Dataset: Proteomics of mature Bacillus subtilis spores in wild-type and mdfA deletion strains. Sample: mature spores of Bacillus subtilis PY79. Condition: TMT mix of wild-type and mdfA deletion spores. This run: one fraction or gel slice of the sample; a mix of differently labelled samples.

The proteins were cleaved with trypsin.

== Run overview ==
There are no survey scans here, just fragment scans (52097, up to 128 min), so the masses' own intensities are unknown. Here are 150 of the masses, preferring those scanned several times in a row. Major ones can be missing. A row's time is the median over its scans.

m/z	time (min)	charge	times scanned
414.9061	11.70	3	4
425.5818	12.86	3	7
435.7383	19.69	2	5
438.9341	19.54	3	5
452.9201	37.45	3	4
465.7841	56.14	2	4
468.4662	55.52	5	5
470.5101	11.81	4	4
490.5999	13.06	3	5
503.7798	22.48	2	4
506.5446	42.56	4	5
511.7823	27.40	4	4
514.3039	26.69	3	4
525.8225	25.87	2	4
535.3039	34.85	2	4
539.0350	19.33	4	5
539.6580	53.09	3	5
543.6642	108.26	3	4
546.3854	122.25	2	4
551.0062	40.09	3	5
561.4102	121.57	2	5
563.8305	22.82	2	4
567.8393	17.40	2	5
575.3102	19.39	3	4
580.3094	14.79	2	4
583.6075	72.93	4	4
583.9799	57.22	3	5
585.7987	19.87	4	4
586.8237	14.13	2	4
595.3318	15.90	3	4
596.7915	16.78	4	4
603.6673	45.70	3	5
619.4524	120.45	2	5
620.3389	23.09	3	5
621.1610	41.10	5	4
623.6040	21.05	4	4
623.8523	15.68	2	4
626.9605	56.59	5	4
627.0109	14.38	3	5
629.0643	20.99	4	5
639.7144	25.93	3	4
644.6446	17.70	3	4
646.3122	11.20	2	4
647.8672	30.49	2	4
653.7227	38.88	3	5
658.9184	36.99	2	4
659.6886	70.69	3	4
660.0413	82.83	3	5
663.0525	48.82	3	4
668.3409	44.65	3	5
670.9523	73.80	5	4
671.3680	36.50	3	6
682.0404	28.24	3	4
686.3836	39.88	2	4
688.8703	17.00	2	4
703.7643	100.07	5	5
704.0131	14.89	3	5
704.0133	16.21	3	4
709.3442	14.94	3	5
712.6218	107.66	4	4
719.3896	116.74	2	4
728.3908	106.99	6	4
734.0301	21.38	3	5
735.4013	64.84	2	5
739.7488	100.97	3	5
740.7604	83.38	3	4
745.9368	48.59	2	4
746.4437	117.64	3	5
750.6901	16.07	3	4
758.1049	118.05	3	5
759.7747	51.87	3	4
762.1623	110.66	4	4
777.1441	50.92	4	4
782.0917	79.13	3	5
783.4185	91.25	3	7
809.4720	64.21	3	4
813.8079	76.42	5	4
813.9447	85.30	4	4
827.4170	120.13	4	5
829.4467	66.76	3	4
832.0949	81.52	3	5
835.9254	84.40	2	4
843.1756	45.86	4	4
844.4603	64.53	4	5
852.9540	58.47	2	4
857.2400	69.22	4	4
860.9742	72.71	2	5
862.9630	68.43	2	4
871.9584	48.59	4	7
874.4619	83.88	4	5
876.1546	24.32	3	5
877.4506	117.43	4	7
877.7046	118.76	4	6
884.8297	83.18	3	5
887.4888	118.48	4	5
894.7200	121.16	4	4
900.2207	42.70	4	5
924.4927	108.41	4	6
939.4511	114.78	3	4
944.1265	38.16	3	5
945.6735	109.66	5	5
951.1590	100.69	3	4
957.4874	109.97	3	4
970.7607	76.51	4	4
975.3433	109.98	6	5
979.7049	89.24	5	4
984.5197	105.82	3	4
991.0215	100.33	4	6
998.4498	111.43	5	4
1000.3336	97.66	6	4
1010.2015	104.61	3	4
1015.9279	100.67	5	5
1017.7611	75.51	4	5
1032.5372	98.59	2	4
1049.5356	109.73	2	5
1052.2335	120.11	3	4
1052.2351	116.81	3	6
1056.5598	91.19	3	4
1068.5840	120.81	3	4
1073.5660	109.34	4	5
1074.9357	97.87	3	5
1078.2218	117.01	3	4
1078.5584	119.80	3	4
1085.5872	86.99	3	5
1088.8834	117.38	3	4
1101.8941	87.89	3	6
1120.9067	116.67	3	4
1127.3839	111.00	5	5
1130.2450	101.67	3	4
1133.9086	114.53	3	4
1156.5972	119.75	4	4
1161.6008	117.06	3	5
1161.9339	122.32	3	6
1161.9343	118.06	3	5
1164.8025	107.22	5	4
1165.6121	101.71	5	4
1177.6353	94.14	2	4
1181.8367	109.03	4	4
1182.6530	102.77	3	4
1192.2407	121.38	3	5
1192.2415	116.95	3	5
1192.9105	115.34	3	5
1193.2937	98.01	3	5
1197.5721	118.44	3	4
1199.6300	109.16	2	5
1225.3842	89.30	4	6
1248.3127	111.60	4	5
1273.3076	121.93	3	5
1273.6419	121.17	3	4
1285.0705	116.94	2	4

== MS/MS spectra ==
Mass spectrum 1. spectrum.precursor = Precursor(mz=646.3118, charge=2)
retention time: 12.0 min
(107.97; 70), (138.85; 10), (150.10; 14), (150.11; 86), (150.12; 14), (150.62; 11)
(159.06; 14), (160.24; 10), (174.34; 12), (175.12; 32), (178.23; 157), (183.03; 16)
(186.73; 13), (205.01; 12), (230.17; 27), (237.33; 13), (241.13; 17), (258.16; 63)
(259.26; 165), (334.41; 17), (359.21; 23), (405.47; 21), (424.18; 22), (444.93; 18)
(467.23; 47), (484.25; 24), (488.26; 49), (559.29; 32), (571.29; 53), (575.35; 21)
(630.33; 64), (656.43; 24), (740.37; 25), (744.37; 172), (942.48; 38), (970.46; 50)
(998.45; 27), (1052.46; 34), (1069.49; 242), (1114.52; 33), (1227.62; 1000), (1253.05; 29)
Proposed sequence: (tmt)-EEAANPEM(ox)R (highly likely)
Matched peaks: 175.12: y1+ | 230.17: tag ion | 258.16: y2-CH4SO+ | 359.21: b1+ | 484.25: y4-CH4SO+ | 488.26: b2+ | 559.29: b3+ | 630.33: b4+ | 740.37: y7-CH4SO+ | 744.37: b5+ | 942.48: a7+ | 970.46: b7+

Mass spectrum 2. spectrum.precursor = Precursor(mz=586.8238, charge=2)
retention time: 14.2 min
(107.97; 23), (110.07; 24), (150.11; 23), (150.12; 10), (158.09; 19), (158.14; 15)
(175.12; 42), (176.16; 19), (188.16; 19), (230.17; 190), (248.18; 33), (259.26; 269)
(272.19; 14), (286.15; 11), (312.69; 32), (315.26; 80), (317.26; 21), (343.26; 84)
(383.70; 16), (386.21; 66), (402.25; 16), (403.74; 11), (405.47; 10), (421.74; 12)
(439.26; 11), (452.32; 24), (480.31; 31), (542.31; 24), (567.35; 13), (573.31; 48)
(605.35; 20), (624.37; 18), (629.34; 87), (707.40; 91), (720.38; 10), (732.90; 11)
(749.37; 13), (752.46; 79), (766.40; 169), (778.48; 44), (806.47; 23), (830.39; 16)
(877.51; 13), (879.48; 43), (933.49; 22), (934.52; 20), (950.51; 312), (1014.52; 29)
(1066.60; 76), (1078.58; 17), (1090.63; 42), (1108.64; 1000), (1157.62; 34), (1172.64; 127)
Proposed sequence: (tmt)-IHSGM(ox)VAGR (highly likely)
Matched peaks: 110.07: imm H | 158.09: y1-NH3+ | 175.12: y1+ | 230.17: tag ion | 286.15: y3-NH3+ | 312.69: b4++ | 315.26: a1+ | 343.26: b1+ | 386.21: b5++ | 402.25: y4+ | 452.32: a2+ | 480.31: b2+ | 542.31: y6-CH4SO+ | 567.35: b3+ | 624.37: b4+ | 629.34: y7-CH4SO+ | 707.40: b5-CH4SO+ | 766.40: y8-CH4SO+ | 806.47: b6-CH4SO+ | 830.39: y8+ | 877.51: b7-CH4SO+ | 1172.64: precursor+

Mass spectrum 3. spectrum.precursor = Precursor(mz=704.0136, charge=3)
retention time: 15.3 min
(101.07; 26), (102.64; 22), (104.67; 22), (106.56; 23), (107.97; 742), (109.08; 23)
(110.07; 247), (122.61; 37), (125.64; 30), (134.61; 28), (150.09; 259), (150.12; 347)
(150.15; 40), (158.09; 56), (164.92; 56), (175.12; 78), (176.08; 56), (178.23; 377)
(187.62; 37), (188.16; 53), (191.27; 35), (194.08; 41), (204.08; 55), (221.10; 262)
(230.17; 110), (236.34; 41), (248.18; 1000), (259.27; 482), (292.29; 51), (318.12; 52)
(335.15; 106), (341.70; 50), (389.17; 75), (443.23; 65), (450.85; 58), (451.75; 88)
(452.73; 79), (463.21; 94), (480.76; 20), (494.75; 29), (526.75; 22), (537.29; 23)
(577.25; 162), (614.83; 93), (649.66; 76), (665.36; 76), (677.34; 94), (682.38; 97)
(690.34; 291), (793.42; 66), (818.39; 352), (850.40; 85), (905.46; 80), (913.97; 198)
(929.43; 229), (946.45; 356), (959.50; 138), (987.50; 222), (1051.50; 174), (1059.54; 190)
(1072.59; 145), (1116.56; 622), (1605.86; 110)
Proposed sequence: (tmt)-M(ox)HNTQHGLQQLNQC(cam)R (almost certain)
Matched peaks: 101.07: imm Q | 110.07: imm H | 158.09: y1-NH3+ | 175.12: y1+ | 230.17: tag ion | 318.12: y2-NH3+ | 335.15: y2+ | 463.21: y3+ | 577.25: y4+ | 665.36: b4-CH4SO+ | 690.34: y5+ | 793.42: b5-CH4SO+ | 818.39: y6+ | 929.43: y7-NH3+ | 946.45: y7+ | 987.50: b7-CH4SO+ | 1051.50: b7+ | 1059.54: y8+ | 1116.56: y9+

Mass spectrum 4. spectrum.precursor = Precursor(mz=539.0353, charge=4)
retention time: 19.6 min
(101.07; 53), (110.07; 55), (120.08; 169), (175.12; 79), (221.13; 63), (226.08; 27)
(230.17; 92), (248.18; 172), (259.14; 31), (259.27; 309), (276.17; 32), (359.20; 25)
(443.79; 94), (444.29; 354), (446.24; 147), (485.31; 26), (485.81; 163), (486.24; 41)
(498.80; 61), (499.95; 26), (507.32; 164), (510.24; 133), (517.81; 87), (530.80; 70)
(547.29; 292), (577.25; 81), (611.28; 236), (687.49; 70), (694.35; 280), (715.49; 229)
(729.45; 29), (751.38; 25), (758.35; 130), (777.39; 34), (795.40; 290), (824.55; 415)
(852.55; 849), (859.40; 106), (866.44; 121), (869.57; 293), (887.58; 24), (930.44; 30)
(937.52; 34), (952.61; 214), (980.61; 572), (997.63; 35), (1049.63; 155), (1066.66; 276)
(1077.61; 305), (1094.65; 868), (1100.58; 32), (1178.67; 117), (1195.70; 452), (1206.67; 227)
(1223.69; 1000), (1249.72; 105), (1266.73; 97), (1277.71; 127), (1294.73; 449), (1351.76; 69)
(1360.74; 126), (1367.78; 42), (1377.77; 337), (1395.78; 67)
Proposed sequence: (tmt)-QK(tmt)HQNEATFTSM(ox)TR (almost certain)
Matched peaks: 101.07: imm Q | 110.07: imm H | 120.08: imm F | 175.12: y1+ | 230.17: tag ion | 259.14: y2-NH3+ | 276.17: y2+ | 359.20: y3-CH4SO+ | 446.24: y4-CH4SO+ | 510.24: y4+ | 547.29: y5-CH4SO+ | 611.28: y5+ | 687.49: a2+ | 694.35: y6-CH4SO+ | 715.49: b2+ | 758.35: y6+ | 795.40: y7-CH4SO+ | 824.55: a3+ | 852.55: b3+ | 859.40: y7+ | 866.44: y8-CH4SO+ | 930.44: y8+ | 952.61: a4+ | 980.61: b4+ | 1066.66: a5+ | 1094.65: b5+ | 1195.70: a6+ | 1206.67: b6-NH3+ | 1223.69: b6+ | 1266.73: a7+ | 1277.71: b7-NH3+ | 1294.73: b7+ | 1367.78: a8+ | 1377.77: b8-H2O+ | 1395.78: b8+

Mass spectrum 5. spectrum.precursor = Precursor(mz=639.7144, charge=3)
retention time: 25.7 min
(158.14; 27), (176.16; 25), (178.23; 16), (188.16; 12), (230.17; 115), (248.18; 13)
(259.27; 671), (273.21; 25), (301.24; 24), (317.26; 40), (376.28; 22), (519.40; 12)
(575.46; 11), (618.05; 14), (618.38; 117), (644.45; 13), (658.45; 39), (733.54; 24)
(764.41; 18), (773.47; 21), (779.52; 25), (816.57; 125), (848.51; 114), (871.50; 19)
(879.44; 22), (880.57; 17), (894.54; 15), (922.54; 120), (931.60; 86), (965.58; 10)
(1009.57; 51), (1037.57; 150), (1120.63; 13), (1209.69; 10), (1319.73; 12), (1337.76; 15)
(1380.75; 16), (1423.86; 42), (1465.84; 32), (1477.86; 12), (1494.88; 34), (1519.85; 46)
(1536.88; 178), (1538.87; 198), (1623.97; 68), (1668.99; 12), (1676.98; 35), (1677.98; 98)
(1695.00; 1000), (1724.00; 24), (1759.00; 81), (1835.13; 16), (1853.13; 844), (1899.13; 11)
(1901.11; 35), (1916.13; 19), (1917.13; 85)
Proposed sequence: (tmt)-GK(tmt)YDDM(ox)K(tmt)K(tmt) (highly likely)
Matched peaks: 230.17: tag ion | 376.28: y1+ | 618.38: precursor-CH4SO+++ | 644.45: b2+ | 733.54: y2+ | 779.52: a3+ | 816.57: y3-CH4SO+ | 880.57: y3+ | 894.54: a4+ | 922.54: b4+ | 931.60: y4-CH4SO+ | 1009.57: a5+ | 1037.57: b5+ | 1209.69: y6-CH4SO+ | 1477.86: b7-CH4SO+ | 1917.13: precursor+

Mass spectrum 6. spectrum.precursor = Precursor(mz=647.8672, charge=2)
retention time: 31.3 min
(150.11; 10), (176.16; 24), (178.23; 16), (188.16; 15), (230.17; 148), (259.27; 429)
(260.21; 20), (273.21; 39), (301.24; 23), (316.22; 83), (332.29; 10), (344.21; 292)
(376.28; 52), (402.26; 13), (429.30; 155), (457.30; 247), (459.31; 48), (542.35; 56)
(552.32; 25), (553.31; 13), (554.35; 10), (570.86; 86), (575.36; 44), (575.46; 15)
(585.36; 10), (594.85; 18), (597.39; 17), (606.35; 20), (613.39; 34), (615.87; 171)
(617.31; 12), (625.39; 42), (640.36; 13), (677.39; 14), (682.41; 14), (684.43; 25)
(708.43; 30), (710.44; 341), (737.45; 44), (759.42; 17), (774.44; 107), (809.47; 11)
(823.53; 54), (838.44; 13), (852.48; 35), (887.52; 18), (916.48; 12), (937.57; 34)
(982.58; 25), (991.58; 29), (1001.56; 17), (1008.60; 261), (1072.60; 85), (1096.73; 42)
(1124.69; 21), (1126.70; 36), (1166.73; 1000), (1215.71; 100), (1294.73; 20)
Proposed sequence: (tmt)-NLPAM(ox)M(ox)K(tmt) (almost certain)
Matched peaks: 230.17: tag ion | 316.22: a1+ | 344.21: b1+ | 376.28: y1+ | 429.30: a2+ | 457.30: b2+ | 459.31: y2-CH4SO+ | 554.35: b3+ | 597.39: a4+ | 606.35: y3-CH4SO+ | 615.87: precursor-CH4SO++ | 625.39: b4+ | 677.39: y4-CH4SO+ | 708.43: b5-CH4SO+ | 774.44: y5-CH4SO+ | 838.44: y5+ | 887.52: y6-CH4SO+ | 1294.73: precursor+

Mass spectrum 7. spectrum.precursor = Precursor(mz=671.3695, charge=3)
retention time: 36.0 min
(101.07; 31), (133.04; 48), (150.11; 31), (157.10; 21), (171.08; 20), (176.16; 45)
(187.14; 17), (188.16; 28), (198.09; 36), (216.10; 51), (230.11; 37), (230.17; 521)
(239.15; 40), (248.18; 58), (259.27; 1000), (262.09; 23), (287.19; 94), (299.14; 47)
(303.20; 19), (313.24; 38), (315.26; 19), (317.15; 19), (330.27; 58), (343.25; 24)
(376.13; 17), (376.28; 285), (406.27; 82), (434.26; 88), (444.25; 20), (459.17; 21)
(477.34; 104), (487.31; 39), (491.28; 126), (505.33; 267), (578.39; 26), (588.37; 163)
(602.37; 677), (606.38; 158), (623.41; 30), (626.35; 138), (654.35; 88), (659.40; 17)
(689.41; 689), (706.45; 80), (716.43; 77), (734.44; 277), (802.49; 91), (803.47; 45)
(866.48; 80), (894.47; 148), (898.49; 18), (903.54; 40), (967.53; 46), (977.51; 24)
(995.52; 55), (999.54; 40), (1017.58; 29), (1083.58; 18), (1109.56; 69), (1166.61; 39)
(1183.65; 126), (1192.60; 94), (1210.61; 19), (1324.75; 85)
Proposed sequence: K(tmt)FTQC(cam)TNTISPEK(tmt) (almost certain)
Matched peaks: 101.07: imm Q | 133.04: imm C(cam) | 198.09: int TN-H2O | 216.10: int TN | 230.11: int TQ | 230.17: tag ion | 262.09: int C(cam)T | 299.14: int TNT-H2O | 317.15: int TNT | 330.27: a1+ | 376.13: int C(cam)TN | 376.28: y1+ | 477.34: a2+ | 487.31: y2-H2O+ | 505.33: b2+ | 578.39: a3+ | 588.37: b3-H2O+ | 602.37: y3+ | 606.38: b3+ | 689.41: y4+ | 706.45: a4+ | 716.43: b4-H2O+ | 734.44: b4+ | 802.49: y5+ | 866.48: a5+ | 894.47: b5+ | 903.54: y6+ | 967.53: a6+ | 977.51: b6-H2O+ | 995.52: b6+ | 1017.58: y7+ | 1109.56: b7+ | 1192.60: b8-H2O+ | 1210.61: b8+

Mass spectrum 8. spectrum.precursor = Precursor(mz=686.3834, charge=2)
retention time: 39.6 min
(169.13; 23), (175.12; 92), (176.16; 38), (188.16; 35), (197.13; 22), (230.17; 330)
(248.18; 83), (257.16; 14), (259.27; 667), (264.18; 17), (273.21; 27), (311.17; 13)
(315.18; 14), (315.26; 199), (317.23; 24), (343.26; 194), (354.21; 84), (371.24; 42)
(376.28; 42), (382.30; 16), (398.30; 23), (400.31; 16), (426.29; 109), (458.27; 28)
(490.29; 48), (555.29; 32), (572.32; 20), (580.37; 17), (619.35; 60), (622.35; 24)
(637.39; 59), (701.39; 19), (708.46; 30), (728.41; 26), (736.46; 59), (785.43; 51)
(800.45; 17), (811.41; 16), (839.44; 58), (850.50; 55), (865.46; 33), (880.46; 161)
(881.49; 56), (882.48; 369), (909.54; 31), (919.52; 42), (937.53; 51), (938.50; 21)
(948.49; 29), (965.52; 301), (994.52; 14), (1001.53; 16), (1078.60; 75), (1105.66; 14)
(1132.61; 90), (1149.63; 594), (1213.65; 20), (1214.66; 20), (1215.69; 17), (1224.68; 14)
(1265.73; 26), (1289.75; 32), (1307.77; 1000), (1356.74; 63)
Proposed sequence: (tmt)-LM(ox)PGGVNSPVR (almost certain)
Matched peaks: 175.12: y1+ | 230.17: tag ion | 257.16: y2-NH3+ | 311.17: int PGGV | 315.26: a1+ | 343.26: b1+ | 354.21: y3-NH3+ | 371.24: y3+ | 426.29: b2-CH4SO+ | 458.27: y4+ | 490.29: b2+ | 555.29: y5-NH3+ | 572.32: y5+ | 580.37: b4-CH4SO+ | 637.39: b5-CH4SO+ | 701.39: b5+ | 728.41: y7+ | 736.46: b6-CH4SO+ | 785.43: y8+ | 800.45: b6+ | 850.50: b7-CH4SO+ | 865.46: y9-NH3+ | 882.48: y9+ | 937.53: b8-CH4SO+ | 965.52: y10-CH4SO+ | 1001.53: b8+

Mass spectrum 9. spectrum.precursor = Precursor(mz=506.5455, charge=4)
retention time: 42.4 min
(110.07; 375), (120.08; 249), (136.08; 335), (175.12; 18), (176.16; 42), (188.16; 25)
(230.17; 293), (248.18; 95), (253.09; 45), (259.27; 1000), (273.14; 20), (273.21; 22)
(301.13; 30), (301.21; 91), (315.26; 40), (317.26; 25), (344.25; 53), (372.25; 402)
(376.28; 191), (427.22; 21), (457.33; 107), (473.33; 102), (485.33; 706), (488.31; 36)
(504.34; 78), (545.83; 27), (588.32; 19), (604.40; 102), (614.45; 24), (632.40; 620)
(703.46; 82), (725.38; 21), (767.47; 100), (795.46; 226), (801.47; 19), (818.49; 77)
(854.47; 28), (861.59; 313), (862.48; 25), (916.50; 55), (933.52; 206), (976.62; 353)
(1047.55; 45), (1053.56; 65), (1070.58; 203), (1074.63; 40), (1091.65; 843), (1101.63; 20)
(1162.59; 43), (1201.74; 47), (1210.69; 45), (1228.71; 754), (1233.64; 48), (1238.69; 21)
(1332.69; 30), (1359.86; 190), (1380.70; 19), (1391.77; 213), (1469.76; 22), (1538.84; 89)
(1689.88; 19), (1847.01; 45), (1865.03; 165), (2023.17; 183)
Proposed sequence: (tmt)-AAIFYHN(deam)DK(tmt)QK(tmt) (almost certain)
Matched peaks: 110.07: imm H | 120.08: imm F | 136.08: imm Y | 230.17: tag ion | 253.09: int HN(deam) | 273.14: int YH-CO | 273.21: a1+ | 301.13: int YH | 301.21: b1+ | 344.25: a2+ | 372.25: b2+ | 376.28: y1+ | 457.33: a3+ | 485.33: b3+ | 504.34: y2+ | 588.32: int N(deam)DK(tmt) | 604.40: a4+ | 632.40: b4+ | 725.38: int HN(deam)DK(tmt) | 767.47: a5+ | 795.46: b5+ | 861.59: y3+ | 976.62: y4+ | 1047.55: b7+ | 1074.63: y5-NH3+ | 1091.65: y5+ | 1210.69: y6-H2O+ | 1228.71: y6+ | 1391.77: y7+ | 1538.84: y8+ | 2023.17: precursor+

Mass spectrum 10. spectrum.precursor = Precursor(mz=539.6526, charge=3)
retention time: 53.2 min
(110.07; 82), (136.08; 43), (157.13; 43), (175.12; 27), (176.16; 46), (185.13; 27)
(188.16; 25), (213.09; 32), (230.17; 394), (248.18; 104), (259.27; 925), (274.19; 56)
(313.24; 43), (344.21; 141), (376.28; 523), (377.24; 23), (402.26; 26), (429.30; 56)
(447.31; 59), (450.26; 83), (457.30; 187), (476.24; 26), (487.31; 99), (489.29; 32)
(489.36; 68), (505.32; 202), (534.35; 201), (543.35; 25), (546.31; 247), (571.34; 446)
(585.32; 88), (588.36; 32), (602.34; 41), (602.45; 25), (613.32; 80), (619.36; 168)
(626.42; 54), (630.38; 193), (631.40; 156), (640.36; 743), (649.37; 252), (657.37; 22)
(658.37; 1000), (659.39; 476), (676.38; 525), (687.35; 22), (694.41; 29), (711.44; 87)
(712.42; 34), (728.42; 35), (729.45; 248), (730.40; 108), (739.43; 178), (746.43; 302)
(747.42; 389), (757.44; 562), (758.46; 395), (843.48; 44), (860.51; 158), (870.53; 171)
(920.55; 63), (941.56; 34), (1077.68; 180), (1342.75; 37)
Proposed sequence: (tmt)-NLNSVLAGNEK(tmt) (almost certain)
Matched peaks: 157.13: int LA-CO | 185.13: int LA | 230.17: tag ion | 344.21: b1+ | 376.28: y1+ | 429.30: a2+ | 457.30: b2+ | 487.31: y2-H2O+ | 505.32: y2+ | 543.35: a3+ | 571.34: b3+ | 602.34: y3-NH3+ | 619.36: y3+ | 630.38: a4+ | 640.36: b4-H2O+ | 658.37: b4+ | 676.38: y4+ | 729.45: a5+ | 730.40: y5-NH3+ | 739.43: b5-H2O+ | 747.42: y5+ | 757.44: b5+ | 843.48: y6-NH3+ | 860.51: y6+ | 870.53: b6+ | 941.56: b7+
Likely also present: (tmt)-TASGIVLPDSAK(tmt) (3+, m/z 539.66): 402.26: b2+ | 447.31: y2+ | 489.29: b3+ | 534.35: y3+ | 546.31: b4+ | 649.37: y4+ | 746.43: y5+

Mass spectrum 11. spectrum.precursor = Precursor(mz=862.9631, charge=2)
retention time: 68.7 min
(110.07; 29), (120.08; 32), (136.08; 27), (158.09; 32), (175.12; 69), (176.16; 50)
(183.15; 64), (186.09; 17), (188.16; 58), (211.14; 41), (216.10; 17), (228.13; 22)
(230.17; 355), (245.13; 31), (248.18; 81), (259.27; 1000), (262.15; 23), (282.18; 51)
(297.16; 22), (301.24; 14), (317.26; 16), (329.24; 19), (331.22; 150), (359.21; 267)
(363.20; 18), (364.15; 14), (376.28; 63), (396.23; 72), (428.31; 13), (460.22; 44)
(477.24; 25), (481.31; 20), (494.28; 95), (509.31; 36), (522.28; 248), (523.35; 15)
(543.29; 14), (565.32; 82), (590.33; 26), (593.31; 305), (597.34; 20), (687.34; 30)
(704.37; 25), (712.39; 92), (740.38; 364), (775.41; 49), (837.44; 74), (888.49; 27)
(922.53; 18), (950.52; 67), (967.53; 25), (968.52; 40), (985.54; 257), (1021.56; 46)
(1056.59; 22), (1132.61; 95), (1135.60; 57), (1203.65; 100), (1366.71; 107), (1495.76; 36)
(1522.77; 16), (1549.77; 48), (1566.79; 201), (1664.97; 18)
Proposed sequence: (tmt)-EYAFPIANINTSR (almost certain)
Matched peaks: 120.08: imm F | 136.08: imm Y | 158.09: y1-NH3+ | 175.12: y1+ | 183.15: int PI-CO | 186.09: int AN | 211.14: int PI | 216.10: int NT | 228.13: int NI | 230.17: tag ion | 245.13: y2-NH3+ | 262.15: y2+ | 282.18: int PIA | 331.22: a1+ | 359.21: b1+ | 363.20: y3+ | 396.23: int PIAN | 460.22: y4-NH3+ | 477.24: y4+ | 494.28: a2+ | 509.31: int PIANI | 522.28: b2+ | 565.32: a3+ | 590.33: y5+ | 593.31: b3+ | 687.34: y6-NH3+ | 704.37: y6+ | 712.39: a4+ | 740.38: b4+ | 775.41: y7+ | 837.44: b5+ | 888.49: y8+ | 922.53: a6+ | 950.52: b6+ | 967.53: y9-H2O+ | 968.52: y9-NH3+ | 985.54: y9+ | 1021.56: b7+ | 1132.61: y10+ | 1135.60: b8+ | 1203.65: y11+ | 1366.71: y12+

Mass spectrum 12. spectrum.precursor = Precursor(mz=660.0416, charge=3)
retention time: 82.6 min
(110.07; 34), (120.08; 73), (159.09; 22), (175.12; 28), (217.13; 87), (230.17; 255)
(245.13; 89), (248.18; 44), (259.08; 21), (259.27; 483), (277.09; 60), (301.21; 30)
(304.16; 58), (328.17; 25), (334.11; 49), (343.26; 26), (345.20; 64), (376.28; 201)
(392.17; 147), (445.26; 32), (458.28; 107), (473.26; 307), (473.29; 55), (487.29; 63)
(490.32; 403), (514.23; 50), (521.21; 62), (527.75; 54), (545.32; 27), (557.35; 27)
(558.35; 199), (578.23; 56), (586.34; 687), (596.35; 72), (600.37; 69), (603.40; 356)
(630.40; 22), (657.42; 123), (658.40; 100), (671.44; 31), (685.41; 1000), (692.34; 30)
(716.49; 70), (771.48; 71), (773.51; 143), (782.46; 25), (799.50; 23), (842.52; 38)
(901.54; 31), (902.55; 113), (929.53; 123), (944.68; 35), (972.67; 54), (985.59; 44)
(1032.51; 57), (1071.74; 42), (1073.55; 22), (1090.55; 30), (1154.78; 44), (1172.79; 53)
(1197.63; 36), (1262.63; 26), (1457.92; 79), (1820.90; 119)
Proposed sequence: (tmt)-DQLVPFM(ox)EGLLNK(tmt) (almost certain)
Matched peaks: 120.08: imm F | 217.13: int PF-CO | 230.17: tag ion | 245.13: int PF | 259.08: int M(ox)E-H2O | 277.09: int M(ox)E | 334.11: int M(ox)EG | 345.20: b1+ | 376.28: y1+ | 392.17: int PFM(ox) | 445.26: a2+ | 473.26: b2+ | 473.29: y2-NH3+ | 490.32: y2+ | 521.21: int PFM(ox)E | 545.32: y12+++ | 558.35: a3+ | 578.23: int PFM(ox)EG | 586.34: b3+ | 603.40: y3+ | 657.42: a4+ | 685.41: b4+ | 716.49: y4+ | 773.51: y5+ | 782.46: b5+ | 901.54: a6+ | 902.55: y6+ | 929.53: b6+ | 985.59: y7-CH4SO+ | 1262.63: b9+

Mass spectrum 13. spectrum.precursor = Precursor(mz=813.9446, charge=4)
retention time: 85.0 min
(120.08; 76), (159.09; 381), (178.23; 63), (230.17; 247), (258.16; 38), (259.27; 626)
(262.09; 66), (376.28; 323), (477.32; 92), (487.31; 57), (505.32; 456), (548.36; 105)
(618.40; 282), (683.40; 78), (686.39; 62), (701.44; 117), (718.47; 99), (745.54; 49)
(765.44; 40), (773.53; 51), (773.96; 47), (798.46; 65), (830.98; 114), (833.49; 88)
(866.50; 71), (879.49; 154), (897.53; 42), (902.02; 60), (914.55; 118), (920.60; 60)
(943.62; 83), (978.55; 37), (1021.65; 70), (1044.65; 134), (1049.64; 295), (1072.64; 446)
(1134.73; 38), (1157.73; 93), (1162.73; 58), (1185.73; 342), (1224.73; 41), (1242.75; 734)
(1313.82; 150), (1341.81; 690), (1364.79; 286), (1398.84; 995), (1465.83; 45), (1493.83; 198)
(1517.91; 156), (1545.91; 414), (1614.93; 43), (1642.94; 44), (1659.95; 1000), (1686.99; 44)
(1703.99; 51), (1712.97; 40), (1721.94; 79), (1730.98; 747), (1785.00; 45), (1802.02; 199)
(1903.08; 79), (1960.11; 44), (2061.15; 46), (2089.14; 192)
Proposed sequence: (tmt)-LK(tmt)NEEIGVGFNAATGEWVNM(ox)IEK(tmt) (almost certain)
Matched peaks: 120.08: imm F | 159.09: imm W | 230.17: tag ion | 262.09: int NM(ox) | 376.28: y1+ | 487.31: y2-H2O+ | 505.32: y2+ | 618.40: y3+ | 701.44: y4-CH4SO+ | 765.44: y4+ | 879.49: y5+ | 914.55: y6-CH4SO+ | 978.55: y6+ | 1044.65: a5+ | 1072.64: b5+ | 1157.73: a6+ | 1185.73: b6+ | 1224.73: b7-H2O+ | 1242.75: b7+ | 1313.82: a8+ | 1341.81: b8+ | 1398.84: b9+ | 1517.91: a10+ | 1545.91: b10+ | 1642.94: b11-NH3+ | 1659.95: b11+ | 1712.97: b12-H2O+ | 1730.98: b12+ | 1785.00: b13-NH3+ | 1802.02: b13+ | 1903.08: b14+ | 1960.11: b15+ | 2061.15: a16+ | 2089.14: b16+

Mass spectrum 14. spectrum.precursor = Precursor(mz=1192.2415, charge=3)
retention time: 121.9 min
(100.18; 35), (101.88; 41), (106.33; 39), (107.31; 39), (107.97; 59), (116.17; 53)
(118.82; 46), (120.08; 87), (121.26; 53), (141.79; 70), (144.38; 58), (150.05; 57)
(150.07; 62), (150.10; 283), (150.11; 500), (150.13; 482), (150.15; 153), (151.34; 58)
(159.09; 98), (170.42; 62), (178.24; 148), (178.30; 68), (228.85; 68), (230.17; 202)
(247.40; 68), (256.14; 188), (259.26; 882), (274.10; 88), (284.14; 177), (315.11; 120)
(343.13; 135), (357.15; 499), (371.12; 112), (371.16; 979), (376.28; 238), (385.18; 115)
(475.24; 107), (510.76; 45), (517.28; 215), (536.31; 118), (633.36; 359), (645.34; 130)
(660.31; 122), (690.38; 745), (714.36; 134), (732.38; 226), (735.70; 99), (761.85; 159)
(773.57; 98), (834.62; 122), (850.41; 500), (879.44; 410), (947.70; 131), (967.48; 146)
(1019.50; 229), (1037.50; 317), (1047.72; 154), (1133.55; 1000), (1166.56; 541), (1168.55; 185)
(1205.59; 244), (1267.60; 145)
Proposed sequence: (tmt)-ATDQSFSAETSEGVVLADFWAPWC(cam)GPC(cam)K(tmt) (highly likely)
Matched peaks: 120.08: imm F | 159.09: imm W | 230.17: tag ion | 256.14: int PW-CO | 274.10: int SEG | 284.14: int PW | 315.11: int C(cam)GP | 376.28: y1+ | 517.28: b3+ | 536.31: y2+ | 633.36: y3+ | 645.34: b4+ | 690.38: y4+ | 714.36: b5-H2O+ | 732.38: b5+ | 850.41: y5+ | 879.44: b6+ | 1019.50: b8-H2O+ | 1037.50: b8+ | 1133.55: y7+ | 1166.56: b9+ | 1267.60: b10+

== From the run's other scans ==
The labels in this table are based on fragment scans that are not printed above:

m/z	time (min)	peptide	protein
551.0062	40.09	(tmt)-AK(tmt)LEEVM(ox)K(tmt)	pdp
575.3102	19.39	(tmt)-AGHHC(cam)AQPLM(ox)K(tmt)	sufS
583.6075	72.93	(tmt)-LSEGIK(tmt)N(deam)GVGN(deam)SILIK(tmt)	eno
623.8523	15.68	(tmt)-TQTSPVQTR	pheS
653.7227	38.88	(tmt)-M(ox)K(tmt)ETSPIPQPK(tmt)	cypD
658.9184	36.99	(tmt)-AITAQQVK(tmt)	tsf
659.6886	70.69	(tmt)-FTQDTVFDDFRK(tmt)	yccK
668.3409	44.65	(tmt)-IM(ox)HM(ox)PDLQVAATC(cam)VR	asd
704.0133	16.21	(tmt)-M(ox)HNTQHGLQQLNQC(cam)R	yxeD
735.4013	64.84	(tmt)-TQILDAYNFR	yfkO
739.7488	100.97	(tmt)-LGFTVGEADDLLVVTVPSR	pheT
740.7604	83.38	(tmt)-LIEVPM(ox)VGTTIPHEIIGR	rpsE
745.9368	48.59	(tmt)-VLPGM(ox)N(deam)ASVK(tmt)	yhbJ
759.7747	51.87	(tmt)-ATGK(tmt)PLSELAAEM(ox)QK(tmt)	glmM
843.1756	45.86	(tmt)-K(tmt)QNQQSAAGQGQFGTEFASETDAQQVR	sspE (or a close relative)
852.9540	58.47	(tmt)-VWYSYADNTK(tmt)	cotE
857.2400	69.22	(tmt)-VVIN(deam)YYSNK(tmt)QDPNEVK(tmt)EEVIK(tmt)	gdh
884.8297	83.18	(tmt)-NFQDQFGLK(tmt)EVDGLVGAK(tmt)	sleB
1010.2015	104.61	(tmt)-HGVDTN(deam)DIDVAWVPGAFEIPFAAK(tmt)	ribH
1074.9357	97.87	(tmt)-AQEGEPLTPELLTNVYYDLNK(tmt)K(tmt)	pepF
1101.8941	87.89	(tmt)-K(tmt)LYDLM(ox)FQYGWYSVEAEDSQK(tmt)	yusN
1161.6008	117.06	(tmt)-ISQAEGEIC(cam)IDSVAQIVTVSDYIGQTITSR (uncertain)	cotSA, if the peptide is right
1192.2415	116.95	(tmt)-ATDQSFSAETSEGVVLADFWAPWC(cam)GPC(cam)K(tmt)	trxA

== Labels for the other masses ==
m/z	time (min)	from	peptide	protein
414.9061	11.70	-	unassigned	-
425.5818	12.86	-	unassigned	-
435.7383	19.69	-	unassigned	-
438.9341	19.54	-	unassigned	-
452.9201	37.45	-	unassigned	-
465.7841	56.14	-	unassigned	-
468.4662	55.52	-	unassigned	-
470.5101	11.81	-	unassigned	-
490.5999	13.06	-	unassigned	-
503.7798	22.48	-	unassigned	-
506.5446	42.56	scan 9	(tmt)-AAIFYHN(deam)DK(tmt)QK(tmt)	msrA
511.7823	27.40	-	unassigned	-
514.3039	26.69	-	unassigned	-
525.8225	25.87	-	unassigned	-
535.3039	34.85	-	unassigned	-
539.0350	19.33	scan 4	(tmt)-QK(tmt)HQNEATFTSM(ox)TR	ypqA
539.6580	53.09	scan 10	(tmt)-NLNSVLAGNEK(tmt)	rocF
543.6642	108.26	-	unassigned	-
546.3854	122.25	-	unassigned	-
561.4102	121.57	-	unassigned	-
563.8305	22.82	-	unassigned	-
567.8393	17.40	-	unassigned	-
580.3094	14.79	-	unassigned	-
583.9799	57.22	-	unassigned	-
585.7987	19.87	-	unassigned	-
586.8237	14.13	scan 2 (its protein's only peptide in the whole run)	(tmt)-IHSGM(ox)VAGR	padC (rests on one peptide)
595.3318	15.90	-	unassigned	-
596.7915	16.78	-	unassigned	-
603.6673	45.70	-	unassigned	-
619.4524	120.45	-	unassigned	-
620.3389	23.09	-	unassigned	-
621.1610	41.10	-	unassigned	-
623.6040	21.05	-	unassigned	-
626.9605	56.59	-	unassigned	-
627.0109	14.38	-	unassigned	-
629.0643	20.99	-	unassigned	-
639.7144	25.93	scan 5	(tmt)-GK(tmt)YDDM(ox)K(tmt)K(tmt)	prsA
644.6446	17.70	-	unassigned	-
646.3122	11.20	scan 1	(tmt)-EEAANPEM(ox)R	yuzA
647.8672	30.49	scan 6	(tmt)-NLPAM(ox)M(ox)K(tmt)	yqfQ
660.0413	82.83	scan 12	(tmt)-DQLVPFM(ox)EGLLNK(tmt)	gtaB
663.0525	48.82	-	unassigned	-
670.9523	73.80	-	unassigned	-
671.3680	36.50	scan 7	K(tmt)FTQC(cam)TNTISPEK(tmt)	cotE
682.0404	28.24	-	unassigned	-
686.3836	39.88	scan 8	(tmt)-LM(ox)PGGVNSPVR	hemL
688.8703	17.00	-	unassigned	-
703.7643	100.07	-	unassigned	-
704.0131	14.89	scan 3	(tmt)-M(ox)HNTQHGLQQLNQC(cam)R	yxeD
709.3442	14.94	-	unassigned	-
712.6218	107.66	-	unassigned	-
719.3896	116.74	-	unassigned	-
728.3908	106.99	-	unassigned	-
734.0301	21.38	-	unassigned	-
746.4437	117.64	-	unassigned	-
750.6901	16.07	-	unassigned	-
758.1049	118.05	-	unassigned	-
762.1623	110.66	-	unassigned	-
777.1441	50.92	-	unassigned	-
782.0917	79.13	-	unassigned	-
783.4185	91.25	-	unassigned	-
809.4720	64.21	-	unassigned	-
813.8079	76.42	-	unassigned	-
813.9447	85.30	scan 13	(tmt)-LK(tmt)NEEIGVGFNAATGEWVNM(ox)IEK(tmt)	groEL
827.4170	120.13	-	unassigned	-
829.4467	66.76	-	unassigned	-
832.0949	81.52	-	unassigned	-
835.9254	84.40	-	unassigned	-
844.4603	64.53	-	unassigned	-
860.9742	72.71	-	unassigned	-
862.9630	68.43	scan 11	(tmt)-EYAFPIANINTSR	yumB
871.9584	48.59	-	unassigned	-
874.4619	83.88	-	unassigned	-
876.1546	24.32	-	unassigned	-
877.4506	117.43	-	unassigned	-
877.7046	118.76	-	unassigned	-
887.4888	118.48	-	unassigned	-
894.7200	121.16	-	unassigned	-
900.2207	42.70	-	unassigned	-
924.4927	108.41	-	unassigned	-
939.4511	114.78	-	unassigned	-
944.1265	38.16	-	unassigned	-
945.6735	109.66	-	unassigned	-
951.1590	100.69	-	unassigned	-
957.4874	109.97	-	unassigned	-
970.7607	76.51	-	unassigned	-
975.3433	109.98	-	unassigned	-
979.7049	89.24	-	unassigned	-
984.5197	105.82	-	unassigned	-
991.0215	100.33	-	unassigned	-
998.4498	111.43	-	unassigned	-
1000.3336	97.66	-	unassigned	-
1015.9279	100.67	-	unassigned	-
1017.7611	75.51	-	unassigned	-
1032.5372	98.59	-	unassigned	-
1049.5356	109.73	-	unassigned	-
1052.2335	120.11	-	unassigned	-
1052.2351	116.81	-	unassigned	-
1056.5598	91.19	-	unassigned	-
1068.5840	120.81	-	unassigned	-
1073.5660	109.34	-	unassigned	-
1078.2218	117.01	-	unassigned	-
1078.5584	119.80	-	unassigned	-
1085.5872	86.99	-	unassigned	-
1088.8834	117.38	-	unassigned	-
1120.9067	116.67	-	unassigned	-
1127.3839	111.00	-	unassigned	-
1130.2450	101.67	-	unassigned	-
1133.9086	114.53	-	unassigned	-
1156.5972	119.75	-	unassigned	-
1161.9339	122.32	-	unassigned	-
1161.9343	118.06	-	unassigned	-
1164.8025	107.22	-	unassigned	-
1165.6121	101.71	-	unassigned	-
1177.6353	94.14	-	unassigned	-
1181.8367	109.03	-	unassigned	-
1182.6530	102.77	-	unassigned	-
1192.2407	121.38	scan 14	(tmt)-ATDQSFSAETSEGVVLADFWAPWC(cam)GPC(cam)K(tmt)	trxA
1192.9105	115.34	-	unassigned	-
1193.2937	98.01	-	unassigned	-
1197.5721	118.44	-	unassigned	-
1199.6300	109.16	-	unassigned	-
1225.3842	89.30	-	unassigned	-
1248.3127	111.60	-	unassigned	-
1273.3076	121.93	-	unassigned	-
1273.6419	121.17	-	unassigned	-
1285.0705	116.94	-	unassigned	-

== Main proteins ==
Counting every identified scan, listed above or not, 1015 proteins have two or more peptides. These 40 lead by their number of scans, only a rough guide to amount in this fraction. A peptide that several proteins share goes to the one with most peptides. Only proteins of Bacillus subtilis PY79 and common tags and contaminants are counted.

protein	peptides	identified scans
Spore coat protein E (cotE, P14016)	14	149
Surfactin synthase subunit 2 (srfAB, Q04747)	63	118
DNA-directed RNA polymerase subunit beta' (rpoC, P37871)	36	96
Chaperone protein DnaK (dnaK, P17820)	21	96
Glucose 1-dehydrogenase (gdh, P12310)	17	88
Cortical fragment-lytic enzyme (sleL, P37531)	18	81
Elongation factor Tu (tuf, P33166)	17	76
Probable spore germination lipoprotein YhcN (yhcN, P54598)	8	76
Spore coat protein GerQ (gerQ, P39620)	8	75
Uncharacterized FAD-linked oxidoreductase YvdP (yvdP, O06997)	17	73
Elongation factor Ts (tsf, P80700)	14	70
Large ribosomal subunit protein uL3 (rplC, P42920)	8	70
Negative regulator of genetic competence ClpC/MecB (clpC, P37571)	37	69
Small, acid-soluble spore protein A (sspA, P04831)	15	68
Spore coat protein F-like protein YhcQ (yhcQ, P54601)	13	68
Chaperonin GroEL (groEL, P28598)	22	67
NAD-dependent malic enzyme 3 (malS, O34389)	19	67
DEAD-box ATP-dependent RNA helicase CshA (cshA, P96614)	23	63
Enolase (eno, P37869)	17	63
Pyruvate dehydrogenase E1 component subunit beta (pdhB, P21882)	12	63
Laccase (cotA, P07788)	25	62
Pyruvate kinase (pyk, P80885)	21	61
Large ribosomal subunit protein uL1 (rplA, Q06797)	17	61
Dihydrolipoyllysine-residue acetyltransferase component of pyruvate dehydrogenase complex (pdhC, P21883)	18	57
Probable NADH-dependent butanol dehydrogenase 1 (yugJ, O05239)	14	57
Small, acid-soluble spore protein gamma-type (sspE, P07784)	13	57
Uncharacterized protein YxeD (yxeD, P54943)	8	56
Polyribonucleotide nucleotidyltransferase (pnp, P50849)	20	55
Pyruvate carboxylase (pyc, Q9KWU4)	26	54
Ribonuclease R (rnr, O32231)	23	53
Spore coat protein B (cotB, P07789)	21	52
Oligopeptidase PepF (pepF, O31605)	17	52
Ribonuclease J1 (rnjA, Q45493)	20	51
DNA-directed RNA polymerase subunit beta (rpoB, P37870)	28	49
Bifunctional malic/malolactic enzyme (ytsJ, O34962)	15	49
Putative sporulation-specific glycosylase YdhD (ydhD, O05495)	13	49
Spore coat protein G (cotG, P39801)	11	49
6-phosphogluconate dehydrogenase, NADP(+)-dependent, decarboxylating (gndA, P80859)	25	48
Translation initiation factor IF-2 (infB, P17889)	19	47
Sporulation protein YdcC (ydcC, P96619)	13	46